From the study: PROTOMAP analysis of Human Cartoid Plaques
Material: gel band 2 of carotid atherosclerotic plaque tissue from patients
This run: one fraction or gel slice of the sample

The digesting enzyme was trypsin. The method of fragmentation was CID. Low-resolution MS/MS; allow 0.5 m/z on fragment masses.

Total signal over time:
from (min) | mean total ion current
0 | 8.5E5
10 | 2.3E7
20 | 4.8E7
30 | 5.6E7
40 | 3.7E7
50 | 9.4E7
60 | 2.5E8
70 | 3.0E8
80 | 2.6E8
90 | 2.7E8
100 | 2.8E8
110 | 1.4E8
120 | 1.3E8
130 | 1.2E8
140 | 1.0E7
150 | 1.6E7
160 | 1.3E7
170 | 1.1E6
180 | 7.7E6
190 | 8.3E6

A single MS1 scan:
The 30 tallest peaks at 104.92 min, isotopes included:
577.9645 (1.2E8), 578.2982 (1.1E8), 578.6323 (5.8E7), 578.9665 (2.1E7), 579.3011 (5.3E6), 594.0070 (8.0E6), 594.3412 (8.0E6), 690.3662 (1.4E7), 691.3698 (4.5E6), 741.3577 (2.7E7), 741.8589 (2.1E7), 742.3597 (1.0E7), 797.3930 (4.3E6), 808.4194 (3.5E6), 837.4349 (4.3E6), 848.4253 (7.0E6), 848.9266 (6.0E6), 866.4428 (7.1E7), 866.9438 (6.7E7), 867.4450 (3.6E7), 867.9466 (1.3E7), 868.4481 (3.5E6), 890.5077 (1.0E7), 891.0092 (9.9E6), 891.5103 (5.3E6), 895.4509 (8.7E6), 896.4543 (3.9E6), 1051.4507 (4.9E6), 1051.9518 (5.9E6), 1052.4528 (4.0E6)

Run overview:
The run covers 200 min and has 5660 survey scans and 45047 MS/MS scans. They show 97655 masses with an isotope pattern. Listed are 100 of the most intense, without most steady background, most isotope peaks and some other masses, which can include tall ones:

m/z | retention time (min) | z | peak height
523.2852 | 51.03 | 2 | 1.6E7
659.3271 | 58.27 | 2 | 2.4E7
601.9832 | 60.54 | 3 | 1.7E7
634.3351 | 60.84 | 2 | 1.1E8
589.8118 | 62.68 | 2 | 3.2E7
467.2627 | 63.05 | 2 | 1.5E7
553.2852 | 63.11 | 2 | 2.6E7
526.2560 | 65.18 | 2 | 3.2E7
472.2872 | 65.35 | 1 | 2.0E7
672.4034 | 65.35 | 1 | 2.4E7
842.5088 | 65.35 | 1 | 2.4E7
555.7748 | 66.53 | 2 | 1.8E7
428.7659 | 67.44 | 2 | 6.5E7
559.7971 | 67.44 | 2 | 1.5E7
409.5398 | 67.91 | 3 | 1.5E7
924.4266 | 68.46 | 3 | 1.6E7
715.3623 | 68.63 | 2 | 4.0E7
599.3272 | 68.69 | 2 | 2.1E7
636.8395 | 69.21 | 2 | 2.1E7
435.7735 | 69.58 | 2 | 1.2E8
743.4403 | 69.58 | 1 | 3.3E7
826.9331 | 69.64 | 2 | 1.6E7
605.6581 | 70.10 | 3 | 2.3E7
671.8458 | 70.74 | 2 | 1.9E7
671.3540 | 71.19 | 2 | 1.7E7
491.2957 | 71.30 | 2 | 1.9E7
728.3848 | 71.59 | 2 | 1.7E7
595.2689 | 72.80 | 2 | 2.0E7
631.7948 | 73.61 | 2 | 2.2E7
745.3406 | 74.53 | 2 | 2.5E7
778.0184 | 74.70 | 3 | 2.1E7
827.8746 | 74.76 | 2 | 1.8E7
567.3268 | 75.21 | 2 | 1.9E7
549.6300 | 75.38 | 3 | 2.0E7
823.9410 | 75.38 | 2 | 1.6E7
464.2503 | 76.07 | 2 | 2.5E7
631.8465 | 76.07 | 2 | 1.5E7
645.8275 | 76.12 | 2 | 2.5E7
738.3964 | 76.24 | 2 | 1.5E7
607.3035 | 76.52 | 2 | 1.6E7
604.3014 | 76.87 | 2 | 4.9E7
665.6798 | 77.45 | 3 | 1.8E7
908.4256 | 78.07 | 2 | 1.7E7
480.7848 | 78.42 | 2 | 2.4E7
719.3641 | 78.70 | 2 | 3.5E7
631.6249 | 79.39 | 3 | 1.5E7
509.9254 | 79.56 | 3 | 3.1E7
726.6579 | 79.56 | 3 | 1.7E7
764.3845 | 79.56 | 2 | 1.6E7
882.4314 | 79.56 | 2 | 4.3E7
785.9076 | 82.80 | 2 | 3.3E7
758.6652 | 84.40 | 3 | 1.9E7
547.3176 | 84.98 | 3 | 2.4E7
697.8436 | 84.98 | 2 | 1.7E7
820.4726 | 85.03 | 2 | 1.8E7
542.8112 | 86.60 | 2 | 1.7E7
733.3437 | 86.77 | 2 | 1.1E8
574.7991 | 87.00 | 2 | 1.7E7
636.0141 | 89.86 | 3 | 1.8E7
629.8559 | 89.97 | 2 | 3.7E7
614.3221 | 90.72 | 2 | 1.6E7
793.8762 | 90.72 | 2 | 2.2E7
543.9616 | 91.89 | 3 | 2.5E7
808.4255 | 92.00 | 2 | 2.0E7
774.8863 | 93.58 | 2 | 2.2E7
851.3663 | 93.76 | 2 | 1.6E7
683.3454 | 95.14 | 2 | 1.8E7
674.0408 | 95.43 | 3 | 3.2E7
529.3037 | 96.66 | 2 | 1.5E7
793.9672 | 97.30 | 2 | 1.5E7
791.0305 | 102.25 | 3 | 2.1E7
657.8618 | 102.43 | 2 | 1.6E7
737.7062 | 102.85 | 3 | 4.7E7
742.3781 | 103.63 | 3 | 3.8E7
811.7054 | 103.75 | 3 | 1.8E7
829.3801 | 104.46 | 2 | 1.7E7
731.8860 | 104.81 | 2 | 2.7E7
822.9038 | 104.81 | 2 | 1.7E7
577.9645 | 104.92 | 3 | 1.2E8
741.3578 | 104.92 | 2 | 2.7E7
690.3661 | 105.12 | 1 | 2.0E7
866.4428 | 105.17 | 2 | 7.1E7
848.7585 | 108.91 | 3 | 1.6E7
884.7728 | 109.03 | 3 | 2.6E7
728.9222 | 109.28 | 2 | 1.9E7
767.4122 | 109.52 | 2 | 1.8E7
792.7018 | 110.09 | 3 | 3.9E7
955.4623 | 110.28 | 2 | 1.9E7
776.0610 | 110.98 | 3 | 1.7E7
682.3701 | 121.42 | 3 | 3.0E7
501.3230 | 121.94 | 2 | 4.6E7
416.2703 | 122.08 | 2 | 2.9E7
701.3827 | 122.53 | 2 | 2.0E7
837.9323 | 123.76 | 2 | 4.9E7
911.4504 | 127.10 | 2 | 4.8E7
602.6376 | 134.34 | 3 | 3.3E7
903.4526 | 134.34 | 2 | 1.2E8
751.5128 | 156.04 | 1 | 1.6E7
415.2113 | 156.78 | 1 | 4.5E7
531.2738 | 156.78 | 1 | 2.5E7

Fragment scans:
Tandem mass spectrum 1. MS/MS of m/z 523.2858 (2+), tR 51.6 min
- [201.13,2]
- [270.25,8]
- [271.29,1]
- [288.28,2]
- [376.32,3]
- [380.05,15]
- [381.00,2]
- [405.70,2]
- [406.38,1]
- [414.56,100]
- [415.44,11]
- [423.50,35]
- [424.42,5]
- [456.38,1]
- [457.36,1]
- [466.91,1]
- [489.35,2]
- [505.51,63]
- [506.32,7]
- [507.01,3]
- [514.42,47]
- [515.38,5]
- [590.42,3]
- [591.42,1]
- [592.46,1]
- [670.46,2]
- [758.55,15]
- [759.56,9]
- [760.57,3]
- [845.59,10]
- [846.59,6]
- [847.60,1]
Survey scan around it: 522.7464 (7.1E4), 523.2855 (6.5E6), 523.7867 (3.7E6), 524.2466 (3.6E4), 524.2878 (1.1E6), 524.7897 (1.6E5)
Possible peptides: {"LSSPATLNSR": "99%"}
Ions assigned: y8-H2O²⁺ = 414.56, prec-H2O²⁺ = 514.42, y8²⁺ = 423.50, y7 = 758.55, y7²⁺ = 380.05, y8 = 845.59, y7 13C = 759.56, b3-H2O = 270.25, y8 13C = 846.59, y3 = 376.32, y5 = 590.42, b2 = 201.13, y4 = 489.35, b3 = 288.28, b7 = 670.46, b5 = 456.38

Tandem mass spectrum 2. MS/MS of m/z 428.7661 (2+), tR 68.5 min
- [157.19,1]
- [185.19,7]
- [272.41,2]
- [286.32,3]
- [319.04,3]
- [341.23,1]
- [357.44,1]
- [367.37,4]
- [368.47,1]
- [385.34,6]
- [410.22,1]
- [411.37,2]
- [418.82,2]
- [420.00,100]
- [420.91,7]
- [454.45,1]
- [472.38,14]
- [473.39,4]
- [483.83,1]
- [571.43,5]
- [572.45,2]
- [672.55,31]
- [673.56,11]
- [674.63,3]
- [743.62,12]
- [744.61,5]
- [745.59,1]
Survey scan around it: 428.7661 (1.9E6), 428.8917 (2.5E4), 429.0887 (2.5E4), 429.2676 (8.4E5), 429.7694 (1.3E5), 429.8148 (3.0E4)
Possible peptides: {"VTIASLPR": "60%"}
Ions assigned: prec-H2O²⁺ = 420.00, y4 or b5 = 472.38, a3 = 286.32

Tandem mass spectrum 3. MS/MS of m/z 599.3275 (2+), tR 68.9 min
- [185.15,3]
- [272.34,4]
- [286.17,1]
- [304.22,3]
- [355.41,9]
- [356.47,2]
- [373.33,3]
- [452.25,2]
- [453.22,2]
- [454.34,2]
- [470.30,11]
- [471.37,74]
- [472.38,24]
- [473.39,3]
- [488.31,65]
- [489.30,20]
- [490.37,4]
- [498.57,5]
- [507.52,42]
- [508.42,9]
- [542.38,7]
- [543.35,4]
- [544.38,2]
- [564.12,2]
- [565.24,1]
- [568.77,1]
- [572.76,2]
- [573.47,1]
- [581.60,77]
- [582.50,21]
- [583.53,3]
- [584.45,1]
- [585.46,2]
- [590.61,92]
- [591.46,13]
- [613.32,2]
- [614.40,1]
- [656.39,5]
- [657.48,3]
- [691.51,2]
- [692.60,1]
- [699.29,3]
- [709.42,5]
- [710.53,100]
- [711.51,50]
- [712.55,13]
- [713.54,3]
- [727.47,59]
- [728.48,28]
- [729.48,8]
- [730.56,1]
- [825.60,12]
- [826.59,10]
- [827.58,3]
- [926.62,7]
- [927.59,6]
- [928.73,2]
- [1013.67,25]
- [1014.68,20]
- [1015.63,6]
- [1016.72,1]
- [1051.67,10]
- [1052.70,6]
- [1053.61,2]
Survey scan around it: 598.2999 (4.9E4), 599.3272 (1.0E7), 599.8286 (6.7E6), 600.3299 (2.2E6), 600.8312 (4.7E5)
Possible peptides: {"ALSTDPAAPNLK": "99%"}
Ions assigned: y7 = 710.53, prec-H2O²⁺ = 590.61, y4 = 471.37, b5 = 488.31, b8 = 727.47, y7 13C = 711.51, y10²⁺ = 507.52, b8 13C = 728.48, y10 = 1013.67, y4 13C = 472.38, y10 13C = 1014.68, b5 13C = 489.30, y8 = 825.60, b5-H2O = 470.30, b11 = 1051.67, b4-H2O = 355.41, y5 = 542.38, y9 = 926.62, b11 13C = 1052.70, b8-H2O = 709.42, b7 = 656.39, b3 = 272.34, b2 = 185.15, b4 = 373.33, y11²⁺ = 564.12, b4-H2O 13C = 356.47

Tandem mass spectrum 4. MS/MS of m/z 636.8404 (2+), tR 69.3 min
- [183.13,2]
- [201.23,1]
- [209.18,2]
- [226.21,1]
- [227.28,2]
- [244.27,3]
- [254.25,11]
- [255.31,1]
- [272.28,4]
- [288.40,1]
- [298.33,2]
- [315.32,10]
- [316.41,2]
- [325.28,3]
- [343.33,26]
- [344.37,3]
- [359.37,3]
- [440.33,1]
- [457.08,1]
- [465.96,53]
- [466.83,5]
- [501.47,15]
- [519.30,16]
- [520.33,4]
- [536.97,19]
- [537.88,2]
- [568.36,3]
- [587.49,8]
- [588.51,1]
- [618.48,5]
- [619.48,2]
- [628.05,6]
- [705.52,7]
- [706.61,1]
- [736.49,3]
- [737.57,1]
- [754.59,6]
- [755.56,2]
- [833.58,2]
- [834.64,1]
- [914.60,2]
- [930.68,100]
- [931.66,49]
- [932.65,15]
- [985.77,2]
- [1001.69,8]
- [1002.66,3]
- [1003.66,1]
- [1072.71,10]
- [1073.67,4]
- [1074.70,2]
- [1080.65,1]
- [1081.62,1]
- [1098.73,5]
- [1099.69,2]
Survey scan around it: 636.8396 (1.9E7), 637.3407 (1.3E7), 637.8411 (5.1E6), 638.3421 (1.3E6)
Possible peptides: {"VTAAPQSVC[+57.0215]ALR": "99%"}
Ions assigned: y8 = 930.68, y8²⁺ = 465.96, y8 13C = 931.66, b4 = 343.33, y10²⁺ = 536.97, y4 = 519.30, y9²⁺ or y4-H2O = 501.47, b3-H2O = 254.25, a4 = 315.32, y10 = 1072.71, y9 = 1001.69, y11²⁺ = 587.49, y6 = 705.52, prec-H2O²⁺ = 628.05, b8 = 754.59, y5 = 618.48, b11 = 1098.73, y4 13C = 520.33, y10 13C = 1073.67, b3 = 272.28, y9 13C = 1002.66, b8-H2O = 736.49, b4-H2O = 325.28, a3 = 244.27, b6 = 568.36, y3 = 359.37, y5 13C = 619.48, b8 13C = 755.56, y7 = 833.58, b11 13C = 1099.69, b9 = 914.60, y7 13C = 834.64, y6 13C = 706.61

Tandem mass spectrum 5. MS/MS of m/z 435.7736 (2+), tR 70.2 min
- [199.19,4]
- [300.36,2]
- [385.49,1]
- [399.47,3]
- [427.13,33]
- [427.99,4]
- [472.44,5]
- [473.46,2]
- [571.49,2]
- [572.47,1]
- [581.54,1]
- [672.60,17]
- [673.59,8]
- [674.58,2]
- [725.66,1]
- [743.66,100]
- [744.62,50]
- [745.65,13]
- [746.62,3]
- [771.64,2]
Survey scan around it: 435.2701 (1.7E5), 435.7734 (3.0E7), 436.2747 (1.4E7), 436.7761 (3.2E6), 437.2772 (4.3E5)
Possible peptides: {"[+42.0106]-ASVVLALR": "90%"}
Ions assigned: prec-H2O²⁺ = 427.13, y4 = 472.44, b4 = 399.47, y5 = 571.49, b3 = 300.36, y4 13C = 473.46

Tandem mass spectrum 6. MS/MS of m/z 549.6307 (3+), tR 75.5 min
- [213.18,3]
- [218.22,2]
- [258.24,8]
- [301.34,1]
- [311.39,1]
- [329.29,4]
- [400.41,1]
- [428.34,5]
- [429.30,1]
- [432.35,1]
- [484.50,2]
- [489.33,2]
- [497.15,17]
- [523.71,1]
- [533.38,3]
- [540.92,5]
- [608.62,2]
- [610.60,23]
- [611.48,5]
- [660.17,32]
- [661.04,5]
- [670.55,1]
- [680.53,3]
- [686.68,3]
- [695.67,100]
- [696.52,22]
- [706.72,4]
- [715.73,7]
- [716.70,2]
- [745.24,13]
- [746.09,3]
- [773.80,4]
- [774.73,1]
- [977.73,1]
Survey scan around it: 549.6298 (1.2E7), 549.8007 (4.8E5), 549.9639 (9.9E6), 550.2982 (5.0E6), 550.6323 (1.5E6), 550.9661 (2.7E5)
Possible peptides: {"TGVAVNKPAEFTVDAK": "99%"}
Ions assigned: y13²⁺ = 695.67, y12²⁺ = 660.17, y11²⁺ = 610.60, y14³⁺ = 497.15, y14²⁺ = 745.24, b3 = 258.24, b14²⁺ = 715.73, b5 = 428.34, b4 = 329.29, y15²⁺ = 773.80, y13-H2O²⁺ = 686.68, y6 = 680.53, y5 = 533.38, y2 = 218.22, y4 = 432.35, b5 13C = 429.30

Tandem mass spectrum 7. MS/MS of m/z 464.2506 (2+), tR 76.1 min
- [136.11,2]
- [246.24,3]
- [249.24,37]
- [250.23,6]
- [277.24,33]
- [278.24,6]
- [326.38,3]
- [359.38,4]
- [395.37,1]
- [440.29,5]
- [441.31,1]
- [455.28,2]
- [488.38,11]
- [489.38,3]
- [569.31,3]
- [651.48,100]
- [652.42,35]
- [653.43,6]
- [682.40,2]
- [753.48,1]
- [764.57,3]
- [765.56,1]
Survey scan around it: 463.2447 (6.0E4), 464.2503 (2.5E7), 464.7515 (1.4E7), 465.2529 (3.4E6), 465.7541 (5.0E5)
Possible peptides: {"YLYEIAR": "99%"}
Ions assigned: y5 = 651.48, a2 = 249.24, y5 13C = 652.42, b2 = 277.24, y4 = 488.38, b3 = 440.29, y3 = 359.38, b4 = 569.31, y2 = 246.24, y5²⁺ = 326.38, y4 13C = 489.38, y6 = 764.57, b5 = 682.40, b6 = 753.48, b3 13C = 441.31, y6 13C = 765.56

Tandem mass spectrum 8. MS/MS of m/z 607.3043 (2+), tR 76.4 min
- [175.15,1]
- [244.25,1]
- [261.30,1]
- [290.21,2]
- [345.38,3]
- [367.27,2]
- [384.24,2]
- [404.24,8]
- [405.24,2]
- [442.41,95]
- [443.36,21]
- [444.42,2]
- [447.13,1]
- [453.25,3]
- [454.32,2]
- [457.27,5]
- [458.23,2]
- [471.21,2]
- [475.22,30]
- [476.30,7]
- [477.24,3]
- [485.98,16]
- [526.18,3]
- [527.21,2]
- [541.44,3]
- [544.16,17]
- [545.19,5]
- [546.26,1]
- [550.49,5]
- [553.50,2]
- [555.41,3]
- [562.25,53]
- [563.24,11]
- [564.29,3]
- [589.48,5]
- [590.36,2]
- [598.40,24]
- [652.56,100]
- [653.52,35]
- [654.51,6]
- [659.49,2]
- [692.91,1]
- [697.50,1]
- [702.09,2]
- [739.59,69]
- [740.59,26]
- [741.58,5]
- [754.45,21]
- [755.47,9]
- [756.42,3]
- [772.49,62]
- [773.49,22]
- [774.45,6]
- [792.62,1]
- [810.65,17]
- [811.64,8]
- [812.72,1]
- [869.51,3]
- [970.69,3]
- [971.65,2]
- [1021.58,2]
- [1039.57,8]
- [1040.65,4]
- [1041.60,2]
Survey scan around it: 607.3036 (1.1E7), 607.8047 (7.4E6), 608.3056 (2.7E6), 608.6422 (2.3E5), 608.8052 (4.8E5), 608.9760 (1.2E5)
Possible peptides: {"GGEC[+57.0215]ASPLPGLR": "99%"}
Ions assigned: y6 = 652.56, y4 = 442.41, y7 = 739.59, b8 = 772.49, b6 = 562.25, y6 13C = 653.52, b5 = 475.22, y7 13C = 740.59, prec-H2O²⁺ = 598.40, b8 13C = 773.49, b8-H2O = 754.45, y4 13C = 443.36, b6-H2O = 544.16, y8 = 810.65, y9²⁺ = 485.98, b6 13C = 563.24, b8-H2O 13C = 755.47, b4 = 404.24, b11 = 1039.57, y8 13C = 811.64, b5 13C = 476.30, b5-H2O = 457.27, b6-H2O 13C = 545.19, y10²⁺ = 550.49, b11 13C = 1040.65, y3 = 345.38, b9 = 869.51, y9 = 970.69, y5 = 555.41, y9 13C = 971.65, b7 = 659.49, b11-H2O = 1021.58, b5-H2O 13C = 458.23, b4 13C = 405.24, b3 = 244.25, y8-H2O = 792.62

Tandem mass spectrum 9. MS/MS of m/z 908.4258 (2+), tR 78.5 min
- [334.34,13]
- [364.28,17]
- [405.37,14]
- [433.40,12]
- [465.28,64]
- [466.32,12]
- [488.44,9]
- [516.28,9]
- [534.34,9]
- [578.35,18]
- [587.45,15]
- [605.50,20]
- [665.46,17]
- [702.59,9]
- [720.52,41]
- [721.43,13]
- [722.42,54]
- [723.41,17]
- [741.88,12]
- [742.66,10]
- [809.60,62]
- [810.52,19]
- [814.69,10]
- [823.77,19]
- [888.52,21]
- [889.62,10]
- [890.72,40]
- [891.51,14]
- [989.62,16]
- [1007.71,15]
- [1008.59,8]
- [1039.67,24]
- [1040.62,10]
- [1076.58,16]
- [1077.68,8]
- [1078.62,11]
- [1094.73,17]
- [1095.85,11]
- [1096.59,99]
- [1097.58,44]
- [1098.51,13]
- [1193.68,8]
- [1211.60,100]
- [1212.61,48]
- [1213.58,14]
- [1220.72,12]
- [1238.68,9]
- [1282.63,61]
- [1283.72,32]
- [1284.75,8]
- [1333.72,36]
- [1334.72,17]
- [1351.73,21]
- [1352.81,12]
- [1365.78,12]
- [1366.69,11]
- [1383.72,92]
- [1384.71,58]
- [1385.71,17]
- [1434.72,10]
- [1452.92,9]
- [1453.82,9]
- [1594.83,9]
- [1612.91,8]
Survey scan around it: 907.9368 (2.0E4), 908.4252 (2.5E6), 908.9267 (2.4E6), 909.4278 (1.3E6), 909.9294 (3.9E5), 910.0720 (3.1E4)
Possible peptides: {"LGYVTADGETSGSITC[+57.0215]GK": "99%"}
Ions assigned: y12 = 1211.60, y11 = 1096.59, y14 = 1383.72, y4 = 465.28, y8 = 809.60, y13 = 1282.63, y14 13C = 1384.71, y7 = 722.42, y12 13C = 1212.61, y11 13C = 1097.58, b7 = 720.52, b14-H2O = 1333.72, y13 13C = 1283.72, y10 = 1039.67, b9-H2O = 888.52, b14 = 1351.73, b6 = 605.50, y16²⁺ = 823.77, y8 13C = 810.52, y5 = 578.35, y6 = 665.46, y3 = 364.28, b14-H2O 13C = 1334.72, y7 13C = 723.41, b11 = 1094.73, b10-H2O = 989.62, b11-H2O = 1076.58, b10 = 1007.71, b6-H2O = 587.45, a4 = 405.37, b7 13C = 721.43, b3 = 334.34, y4 13C = 466.32, b4 = 433.40, y15²⁺ = 741.88, b13-H2O = 1220.72, b14 13C = 1352.81, y11-H2O = 1078.62, b11 13C = 1095.85, y10 13C = 1040.62, b9-H2O 13C = 889.62, b15-H2O = 1434.72, b16-H2O = 1594.83, b13 = 1238.68, b15 = 1452.92, b7-H2O = 702.59, b5-H2O = 516.28, b5 = 534.34, b15 13C = 1453.82, b11-H2O 13C = 1077.68, b10 13C = 1008.59, y12-H2O = 1193.68, b16 = 1612.91

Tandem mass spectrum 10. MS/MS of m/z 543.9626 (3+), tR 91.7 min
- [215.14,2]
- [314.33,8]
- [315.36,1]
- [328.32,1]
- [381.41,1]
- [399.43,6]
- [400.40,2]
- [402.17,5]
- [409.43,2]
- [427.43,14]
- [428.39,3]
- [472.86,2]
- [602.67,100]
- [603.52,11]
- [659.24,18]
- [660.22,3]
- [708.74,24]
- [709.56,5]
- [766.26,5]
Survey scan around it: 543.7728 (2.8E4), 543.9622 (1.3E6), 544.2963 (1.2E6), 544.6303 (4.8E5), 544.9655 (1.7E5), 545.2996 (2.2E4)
Possible peptides: {"VDVIPVNLPGEHGQR": "90%"}
Ions assigned: y11²⁺ = 602.67, y13²⁺ = 708.74, y12²⁺ = 659.24, b4 = 427.43, b3 = 314.33, a4 = 399.43, y11³⁺ = 402.17, y14²⁺ = 766.26, b4 13C = 428.39

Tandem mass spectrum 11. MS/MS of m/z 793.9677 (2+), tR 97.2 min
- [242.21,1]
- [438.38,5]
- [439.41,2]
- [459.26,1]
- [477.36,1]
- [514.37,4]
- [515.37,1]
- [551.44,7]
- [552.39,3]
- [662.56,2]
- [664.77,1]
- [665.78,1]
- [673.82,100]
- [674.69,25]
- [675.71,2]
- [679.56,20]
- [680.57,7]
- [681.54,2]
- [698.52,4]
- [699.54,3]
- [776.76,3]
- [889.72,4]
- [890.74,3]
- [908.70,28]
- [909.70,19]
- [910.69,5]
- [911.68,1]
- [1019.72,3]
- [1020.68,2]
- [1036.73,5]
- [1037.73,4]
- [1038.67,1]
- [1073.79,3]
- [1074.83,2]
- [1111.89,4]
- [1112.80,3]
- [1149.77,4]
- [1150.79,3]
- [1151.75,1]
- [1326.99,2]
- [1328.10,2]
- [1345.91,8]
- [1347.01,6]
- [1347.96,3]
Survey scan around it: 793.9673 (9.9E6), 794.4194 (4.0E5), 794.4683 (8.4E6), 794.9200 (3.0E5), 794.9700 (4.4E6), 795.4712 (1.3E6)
Possible peptides: {"LQPVLQPLPSPGVGGK": "99%"}
Ions assigned: y14²⁺ = 673.82, y10 = 908.70, b6 = 679.56, y10 13C = 909.70, y14 = 1345.91, b5 = 551.44, y14 13C = 1347.01, y11 = 1036.73, b4 = 438.38, b8 = 889.72, y8 = 698.52, y12 = 1149.77, y6 = 514.37, y11 13C = 1037.73, b7 = 776.76, y12 13C = 1150.79, y11-NH3 = 1019.72, b10 = 1073.79, b5 13C = 552.39, y8 13C = 699.54, b10 13C = 1074.83, y11-NH3 13C = 1020.68, b6-NH3 = 662.56, b13 = 1326.99, b13 13C = 1328.10, b4 13C = 439.41, y6 13C = 515.37

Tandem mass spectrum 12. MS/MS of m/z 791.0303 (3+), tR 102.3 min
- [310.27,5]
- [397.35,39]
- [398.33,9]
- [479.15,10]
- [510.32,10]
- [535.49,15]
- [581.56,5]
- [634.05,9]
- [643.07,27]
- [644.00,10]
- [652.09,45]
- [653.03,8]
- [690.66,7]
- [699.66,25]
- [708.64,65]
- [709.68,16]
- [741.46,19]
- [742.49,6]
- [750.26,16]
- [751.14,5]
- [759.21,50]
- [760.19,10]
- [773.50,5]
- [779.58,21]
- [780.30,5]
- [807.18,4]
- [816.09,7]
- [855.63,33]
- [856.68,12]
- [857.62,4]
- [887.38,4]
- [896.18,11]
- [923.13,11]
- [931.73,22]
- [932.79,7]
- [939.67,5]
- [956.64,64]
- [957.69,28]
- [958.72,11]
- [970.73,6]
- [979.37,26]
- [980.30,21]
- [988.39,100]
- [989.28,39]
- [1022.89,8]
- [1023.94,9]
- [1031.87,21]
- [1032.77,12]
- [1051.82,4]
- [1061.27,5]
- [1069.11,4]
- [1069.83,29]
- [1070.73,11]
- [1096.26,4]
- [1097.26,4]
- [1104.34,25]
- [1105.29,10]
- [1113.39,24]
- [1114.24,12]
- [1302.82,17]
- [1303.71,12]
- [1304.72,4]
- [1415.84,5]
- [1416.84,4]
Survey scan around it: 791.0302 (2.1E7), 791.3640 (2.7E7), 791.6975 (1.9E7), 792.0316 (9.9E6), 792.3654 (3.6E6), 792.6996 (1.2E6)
Possible peptides: {"SFSTFDKDTDSAITNC[+57.0215]ALSYK": "99%"}
Ions assigned: b18²⁺ = 988.39, b13²⁺ = 708.64, y8 = 956.64, b14²⁺ = 759.21, b12²⁺ = 652.09, y3 = 397.35, y7 = 855.63, y9 = 1069.83, y8 13C = 957.69, b12-H2O²⁺ = 643.07, b18-H2O²⁺ = 979.37, b20-H2O²⁺ = 1104.34, b13-H2O²⁺ = 699.66, b20²⁺ = 1113.39, b17²⁺ = 931.73, b19²⁺ = 1031.87, y6 = 741.46, b12 = 1302.82, b14-H2O²⁺ = 750.26, y9²⁺ = 535.49, y7 13C = 856.68, b12 13C = 1303.71, y9 13C = 1070.73, b16²⁺ = 896.18, y4 = 510.32, y8²⁺ = 479.15, y3 13C = 398.33, b15²⁺ = 816.09, y6 13C = 742.49, y14²⁺ = 780.30, y2 = 310.27, y8-NH3 = 939.67, y5 = 581.56, b13 = 1415.84, b13 13C = 1416.84, y19²⁺ = 1069.11, b15-H2O²⁺ = 807.18, y9-H2O = 1051.82

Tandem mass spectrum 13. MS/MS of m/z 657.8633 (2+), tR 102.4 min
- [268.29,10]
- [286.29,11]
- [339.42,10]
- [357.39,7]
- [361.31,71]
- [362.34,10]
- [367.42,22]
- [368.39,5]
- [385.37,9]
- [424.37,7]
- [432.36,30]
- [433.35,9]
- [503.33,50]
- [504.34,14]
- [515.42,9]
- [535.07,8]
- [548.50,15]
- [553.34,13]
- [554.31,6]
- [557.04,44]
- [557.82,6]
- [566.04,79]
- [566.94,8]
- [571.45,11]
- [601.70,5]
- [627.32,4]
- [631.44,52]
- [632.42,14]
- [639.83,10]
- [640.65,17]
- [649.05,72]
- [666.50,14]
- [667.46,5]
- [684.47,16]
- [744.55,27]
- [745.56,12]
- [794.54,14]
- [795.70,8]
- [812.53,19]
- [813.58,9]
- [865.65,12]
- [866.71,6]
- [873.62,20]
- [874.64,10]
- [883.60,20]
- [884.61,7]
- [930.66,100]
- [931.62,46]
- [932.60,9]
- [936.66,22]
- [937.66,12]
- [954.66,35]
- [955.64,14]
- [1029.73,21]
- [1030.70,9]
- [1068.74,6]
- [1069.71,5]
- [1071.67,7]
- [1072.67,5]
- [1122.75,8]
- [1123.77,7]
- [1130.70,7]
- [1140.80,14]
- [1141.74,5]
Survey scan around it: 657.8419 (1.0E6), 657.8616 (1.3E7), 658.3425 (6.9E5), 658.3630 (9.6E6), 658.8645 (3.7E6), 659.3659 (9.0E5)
Possible peptides: {"LATVGELQAAWR": "99%"}
Ions assigned: y8 = 930.66, y10²⁺ = 566.04, prec-H2O²⁺ = 649.05, y2 = 361.31, y5 = 631.44, y4 = 503.33, y8 13C = 931.62, y10-H2O²⁺ = 557.04, b10 = 954.66, y3 = 432.36, y6 = 744.55, b10-H2O = 936.66, b4-H2O = 367.42, y9 = 1029.73, b9 = 883.60, y7 = 873.62, b8 = 812.53, b7 = 684.47, b11 = 1140.80, b7-H2O = 666.50, y5 13C = 632.42, y4 13C = 504.34, b8-H2O = 794.54, b10 13C = 955.64, b6-H2O = 553.34, b9-H2O = 865.65, y6 13C = 745.56, b6 = 571.45, b3 = 286.29, y2 13C = 362.34, y7 13C = 874.64, b3-H2O = 268.29, b8 13C = 813.58, y9 13C = 1030.70, y9²⁺ = 515.42, y3 13C = 433.35, b4 = 385.37, b8-H2O 13C = 795.70, b11-H2O = 1122.75, b5-H2O = 424.37, b9 13C = 884.61, y10 = 1130.70, a4 = 357.39, b6-H2O 13C = 554.31, b7-H2O 13C = 667.46, b4-H2O 13C = 368.39, b11 13C = 1141.74, y11²⁺ = 601.70

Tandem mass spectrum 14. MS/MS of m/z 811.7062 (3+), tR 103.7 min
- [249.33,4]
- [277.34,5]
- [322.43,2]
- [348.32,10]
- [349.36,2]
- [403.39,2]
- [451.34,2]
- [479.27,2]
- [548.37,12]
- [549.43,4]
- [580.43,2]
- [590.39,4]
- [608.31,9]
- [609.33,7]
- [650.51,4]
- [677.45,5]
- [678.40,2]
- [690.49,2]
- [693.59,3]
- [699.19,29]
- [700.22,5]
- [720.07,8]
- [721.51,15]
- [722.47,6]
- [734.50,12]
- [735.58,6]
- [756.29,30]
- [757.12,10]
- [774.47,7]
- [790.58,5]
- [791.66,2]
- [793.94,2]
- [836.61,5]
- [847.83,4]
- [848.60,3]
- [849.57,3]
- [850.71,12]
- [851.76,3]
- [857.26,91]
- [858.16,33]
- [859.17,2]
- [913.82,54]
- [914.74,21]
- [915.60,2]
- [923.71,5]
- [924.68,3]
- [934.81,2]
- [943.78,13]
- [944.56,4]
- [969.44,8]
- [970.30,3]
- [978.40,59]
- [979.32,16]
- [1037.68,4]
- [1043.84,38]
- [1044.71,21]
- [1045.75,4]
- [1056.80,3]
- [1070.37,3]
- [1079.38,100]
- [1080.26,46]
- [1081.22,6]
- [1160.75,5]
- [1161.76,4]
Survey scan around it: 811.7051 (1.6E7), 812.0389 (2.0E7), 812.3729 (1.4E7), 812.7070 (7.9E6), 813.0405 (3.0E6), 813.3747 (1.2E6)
Possible peptides: {"IYAMEISDNPGEHELGEPEFR": "99%"}
Ions assigned: y19²⁺ = 1079.38, y15²⁺ = 857.26, y17²⁺ = 978.40, y16²⁺ = 913.82, y18²⁺ = 1043.84, y13²⁺ = 756.29, y12²⁺ = 699.19, b6 = 721.51, b17²⁺ = 943.78, b15²⁺ = 850.71, y4 = 548.37, y6 = 734.50, b3 = 348.32, b5 = 608.31, b6 13C = 722.47, y6 13C = 735.58, b2 = 277.34, y5 = 677.45, b7-H2O = 790.58, y20²⁺ = 1160.75, y4 13C = 549.43, a2 = 249.33, b9 = 1037.68, b5-H2O = 590.39, y11²⁺ = 650.51, b19²⁺ = 1056.80, a5 = 580.43, y2 = 322.43, b14²⁺ = 793.94, y5 13C = 678.40, y3 = 451.34, b4 = 479.27, b7-H2O 13C = 791.66

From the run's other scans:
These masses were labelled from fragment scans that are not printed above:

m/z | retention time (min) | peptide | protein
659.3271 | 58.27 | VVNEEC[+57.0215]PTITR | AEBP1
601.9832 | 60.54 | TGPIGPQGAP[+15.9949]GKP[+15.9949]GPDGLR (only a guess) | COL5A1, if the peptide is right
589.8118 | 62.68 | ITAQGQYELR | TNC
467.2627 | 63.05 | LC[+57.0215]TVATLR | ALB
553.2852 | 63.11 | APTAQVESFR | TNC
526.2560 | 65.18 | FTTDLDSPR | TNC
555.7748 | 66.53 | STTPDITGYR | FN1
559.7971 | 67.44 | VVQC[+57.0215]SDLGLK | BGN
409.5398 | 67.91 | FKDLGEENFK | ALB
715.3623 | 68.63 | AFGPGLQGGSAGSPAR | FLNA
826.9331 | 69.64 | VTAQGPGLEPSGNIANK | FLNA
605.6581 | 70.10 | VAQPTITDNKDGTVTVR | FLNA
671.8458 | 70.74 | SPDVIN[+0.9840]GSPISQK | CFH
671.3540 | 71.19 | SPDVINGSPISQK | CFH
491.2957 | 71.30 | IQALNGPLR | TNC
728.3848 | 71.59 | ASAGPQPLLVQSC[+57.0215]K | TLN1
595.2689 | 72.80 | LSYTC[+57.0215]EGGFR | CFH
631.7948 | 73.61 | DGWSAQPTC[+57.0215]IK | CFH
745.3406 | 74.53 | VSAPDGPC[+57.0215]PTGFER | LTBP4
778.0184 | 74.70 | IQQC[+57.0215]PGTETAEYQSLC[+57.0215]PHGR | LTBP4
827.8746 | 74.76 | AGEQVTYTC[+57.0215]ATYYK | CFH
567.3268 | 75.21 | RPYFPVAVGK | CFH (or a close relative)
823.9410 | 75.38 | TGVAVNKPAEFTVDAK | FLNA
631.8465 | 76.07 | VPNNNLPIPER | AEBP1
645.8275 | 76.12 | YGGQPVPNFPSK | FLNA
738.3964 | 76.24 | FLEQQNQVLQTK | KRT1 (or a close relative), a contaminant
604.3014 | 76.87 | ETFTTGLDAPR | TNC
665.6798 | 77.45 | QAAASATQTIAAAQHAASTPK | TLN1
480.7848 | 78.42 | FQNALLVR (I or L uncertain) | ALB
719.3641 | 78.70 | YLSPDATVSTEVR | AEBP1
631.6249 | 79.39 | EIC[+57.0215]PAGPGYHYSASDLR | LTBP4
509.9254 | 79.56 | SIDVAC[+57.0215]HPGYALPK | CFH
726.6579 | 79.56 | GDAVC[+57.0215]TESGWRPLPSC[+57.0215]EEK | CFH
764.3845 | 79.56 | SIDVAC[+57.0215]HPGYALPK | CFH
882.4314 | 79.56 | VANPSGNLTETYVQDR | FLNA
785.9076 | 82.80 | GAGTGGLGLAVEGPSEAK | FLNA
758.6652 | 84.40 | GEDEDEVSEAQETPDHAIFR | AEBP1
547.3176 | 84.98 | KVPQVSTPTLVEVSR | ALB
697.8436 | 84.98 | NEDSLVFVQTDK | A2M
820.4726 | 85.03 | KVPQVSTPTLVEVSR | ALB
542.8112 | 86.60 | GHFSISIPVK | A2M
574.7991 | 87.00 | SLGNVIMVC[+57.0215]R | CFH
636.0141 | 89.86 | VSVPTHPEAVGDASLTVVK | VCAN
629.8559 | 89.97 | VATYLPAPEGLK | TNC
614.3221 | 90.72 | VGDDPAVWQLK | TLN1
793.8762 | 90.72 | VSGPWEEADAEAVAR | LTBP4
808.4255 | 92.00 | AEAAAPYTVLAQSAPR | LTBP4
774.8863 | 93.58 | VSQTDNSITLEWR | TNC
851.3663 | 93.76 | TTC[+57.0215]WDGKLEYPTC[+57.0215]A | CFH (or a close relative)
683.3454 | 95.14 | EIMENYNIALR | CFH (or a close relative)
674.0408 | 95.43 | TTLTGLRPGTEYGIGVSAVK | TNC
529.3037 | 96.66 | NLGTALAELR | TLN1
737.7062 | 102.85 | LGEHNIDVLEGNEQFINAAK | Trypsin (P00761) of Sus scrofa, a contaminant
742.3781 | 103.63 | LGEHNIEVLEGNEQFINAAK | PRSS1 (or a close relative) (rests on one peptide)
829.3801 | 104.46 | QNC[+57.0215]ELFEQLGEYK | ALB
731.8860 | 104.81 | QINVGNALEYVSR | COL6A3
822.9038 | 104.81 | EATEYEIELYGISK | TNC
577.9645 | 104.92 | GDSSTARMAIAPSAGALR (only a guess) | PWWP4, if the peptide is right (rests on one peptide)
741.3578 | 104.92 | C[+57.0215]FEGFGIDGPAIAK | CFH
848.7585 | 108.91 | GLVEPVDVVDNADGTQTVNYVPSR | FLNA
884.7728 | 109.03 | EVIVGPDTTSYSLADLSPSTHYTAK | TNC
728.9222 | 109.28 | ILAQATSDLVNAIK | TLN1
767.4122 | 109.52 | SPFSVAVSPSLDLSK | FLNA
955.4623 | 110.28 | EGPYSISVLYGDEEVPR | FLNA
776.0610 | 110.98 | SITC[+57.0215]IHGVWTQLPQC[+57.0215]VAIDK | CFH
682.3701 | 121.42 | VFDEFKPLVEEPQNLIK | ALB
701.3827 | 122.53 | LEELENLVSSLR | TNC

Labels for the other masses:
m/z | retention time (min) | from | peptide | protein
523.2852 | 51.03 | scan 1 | LSSPATLNSR | Trypsin (P00761) of Sus scrofa, a contaminant
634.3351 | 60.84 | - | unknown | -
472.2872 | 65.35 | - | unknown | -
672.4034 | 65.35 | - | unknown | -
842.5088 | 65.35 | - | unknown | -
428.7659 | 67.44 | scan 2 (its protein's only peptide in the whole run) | VTIASLPR (uncertain) | IRAG2, if the peptide is right (rests on one peptide)
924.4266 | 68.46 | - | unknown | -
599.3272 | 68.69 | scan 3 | ALSTDPAAPNLK | TLN1
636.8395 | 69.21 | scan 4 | VTAAPQSVC[+57.0215]ALR | A2M
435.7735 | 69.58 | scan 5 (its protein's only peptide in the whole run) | [+42.0106]-ASVVLALR | MRPL27 (or a close relative) (rests on one peptide)
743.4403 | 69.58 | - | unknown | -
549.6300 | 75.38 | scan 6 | TGVAVNKPAEFTVDAK | FLNA
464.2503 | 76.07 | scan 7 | YLYEIAR | ALB
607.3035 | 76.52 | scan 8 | GGEC[+57.0215]ASPLPGLR | LTBP4
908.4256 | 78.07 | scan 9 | LGYVTADGETSGSITC[+57.0215]GK | CFH
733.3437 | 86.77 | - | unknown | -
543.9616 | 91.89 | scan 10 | VDVIPVNLPGEHGQR | FN1
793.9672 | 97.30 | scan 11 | LQPVLQPLPSPGVGGK | COL6A3
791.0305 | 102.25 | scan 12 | SFSTFDKDTDSAITNC[+57.0215]ALSYK | TNC
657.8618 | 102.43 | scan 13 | LATVGELQAAWR | VCAN
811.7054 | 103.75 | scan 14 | IYAMEISDNPGEHELGEPEFR | AEBP1
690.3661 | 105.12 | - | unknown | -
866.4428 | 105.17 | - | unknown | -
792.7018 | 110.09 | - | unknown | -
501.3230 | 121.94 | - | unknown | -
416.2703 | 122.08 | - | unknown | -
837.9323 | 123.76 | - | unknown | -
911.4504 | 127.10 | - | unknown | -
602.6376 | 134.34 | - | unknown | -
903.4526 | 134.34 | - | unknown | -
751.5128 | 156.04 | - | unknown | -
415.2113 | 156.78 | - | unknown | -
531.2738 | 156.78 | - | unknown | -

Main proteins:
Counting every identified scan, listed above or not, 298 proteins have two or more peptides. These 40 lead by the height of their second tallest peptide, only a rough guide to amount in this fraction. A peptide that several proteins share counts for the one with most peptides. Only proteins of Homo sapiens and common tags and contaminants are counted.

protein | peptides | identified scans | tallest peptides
Tenascin (TNC, P24821) | 133 | 1188 | 5.7E7 4.9E7 4.6E7
Trypsin (P00761, Sus scrofa), a common contaminant | 15 | 89 | 9.2E7 4.7E7 1.6E7
Filamin-A (FLNA, P21333) | 166 | 763 | 4.3E7 4.0E7 3.3E7
Albumin (ALB, P02768) | 60 | 432 | 3.0E7 2.9E7 2.5E7
Complement factor H (CFH, P08603) | 93 | 809 | 3.1E7 2.7E7 2.7E7
Adipocyte enhancer-binding protein 1 (AEBP1, Q8IUX7) | 46 | 237 | 3.5E7 2.4E7 1.9E7
Latent-transforming growth factor beta-binding protein 4 (LTBP4, Q8N2S1) | 66 | 465 | 2.5E7 2.2E7 2.1E7
Talin-1 (TLN1, Q9Y490) | 161 | 780 | 2.3E7 2.1E7 1.9E7
Fibronectin (FN1, P02751) | 98 | 428 | 2.5E7 1.8E7 1.3E7
Alpha-2-macroglobulin (A2M, P01023) | 95 | 670 | 2.1E7 1.7E7 1.7E7
Versican core protein (VCAN, P13611) | 29 | 87 | 1.8E7 1.6E7 1.4E7
Collagen alpha-3(VI) chain (COL6A3, P12111) | 120 | 478 | 2.7E7 1.5E7 1.4E7
Collagen alpha-1(V) chain (COL5A1, P20908) | 8 | 32 | 1.7E7 1.4E7 1.0E7
Biglycan (BGN, P21810) | 21 | 94 | 1.5E7 1.2E7 1.1E7
Neuroblast differentiation-associated protein AHNAK (AHNAK, Q09666) | 251 | 573 | 1.1E8 1.1E7 8.7E6
Keratin, type II cytoskeletal 1 (KRT1, P04264), a common contaminant | 41 | 169 | 1.5E7 1.1E7 7.0E6
Basement membrane-specific heparan sulfate proteoglycan core protein (HSPG2, P98160) | 138 | 568 | 1.1E7 1.0E7 8.9E6
Thrombospondin-2 (THBS2, P35442) | 40 | 213 | 1.0E7 9.9E6 9.3E6
Microtubule-associated protein 4 (MAP4, P27816) | 60 | 198 | 1.3E7 9.8E6 8.4E6
Latent-transforming growth factor beta-binding protein 2 (LTBP2, Q14767) | 49 | 222 | 1.1E7 9.4E6 7.1E6
Latent-transforming growth factor beta-binding protein 1 (LTBP1, Q14766) | 61 | 281 | 1.3E7 8.2E6 8.0E6
Laminin subunit gamma-1 (LAMC1, P11047) | 65 | 209 | 9.5E6 7.0E6 6.5E6
Immunoglobulin heavy constant alpha 1 (IGHA1, P01876) | 12 | 53 | 8.3E6 6.8E6 4.4E6
Myosin-9 (MYH9, P35579) | 118 | 287 | 5.7E6 5.6E6 3.8E6
Fibulin-2 (FBLN2, P98095) | 40 | 208 | 8.2E6 5.2E6 5.2E6
Tenascin-X (TNXB, P22105) | 81 | 156 | 5.1E6 5.0E6 4.4E6
CD109 antigen (CD109, Q6YHK3) | 44 | 140 | 5.6E6 5.0E6 4.9E6
Myosin-11 (MYH11, P35749) | 99 | 264 | 5.4E6 4.9E6 4.4E6
Thrombospondin-1 (THBS1, P07996) | 41 | 98 | 7.7E6 4.8E6 2.9E6
Immunoglobulin gamma-1 heavy chain (P0DOX5) (or a close relative) | 17 | 82 | 7.4E6 4.8E6 4.8E6
Actin, cytoplasmic 2 (ACTG1, P63261) | 18 | 55 | 5.7E6 4.8E6 3.6E6
Vitronectin (VTN, P04004) | 10 | 34 | 4.7E6 4.5E6 3.9E6
Microtubule-associated protein 1B (MAP1B, P46821) | 72 | 186 | 4.9E6 4.4E6 4.3E6
Keratin, type I cytoskeletal 10 (KRT10, P13645), a common contaminant | 31 | 93 | 7.3E6 4.4E6 3.2E6
Laminin subunit beta-2 (LAMB2, P55268) | 67 | 195 | 6.5E6 4.3E6 4.3E6
Vinculin (VCL, P18206) | 42 | 108 | 4.1E6 4.1E6 3.5E6
Myosin-10 (MYH10, P35580) | 72 | 191 | 4.1E6 3.7E6 3.1E6
Collagen alpha-1(XIV) chain (COL14A1, Q05707) | 55 | 151 | 3.6E6 3.6E6 3.0E6
Laminin subunit alpha-4 (LAMA4, Q16363) | 57 | 179 | 3.8E6 3.4E6 3.2E6
Collagen alpha-1(I) chain (COL1A1, P02452) | 21 | 46 | 3.9E6 3.3E6 1.4E6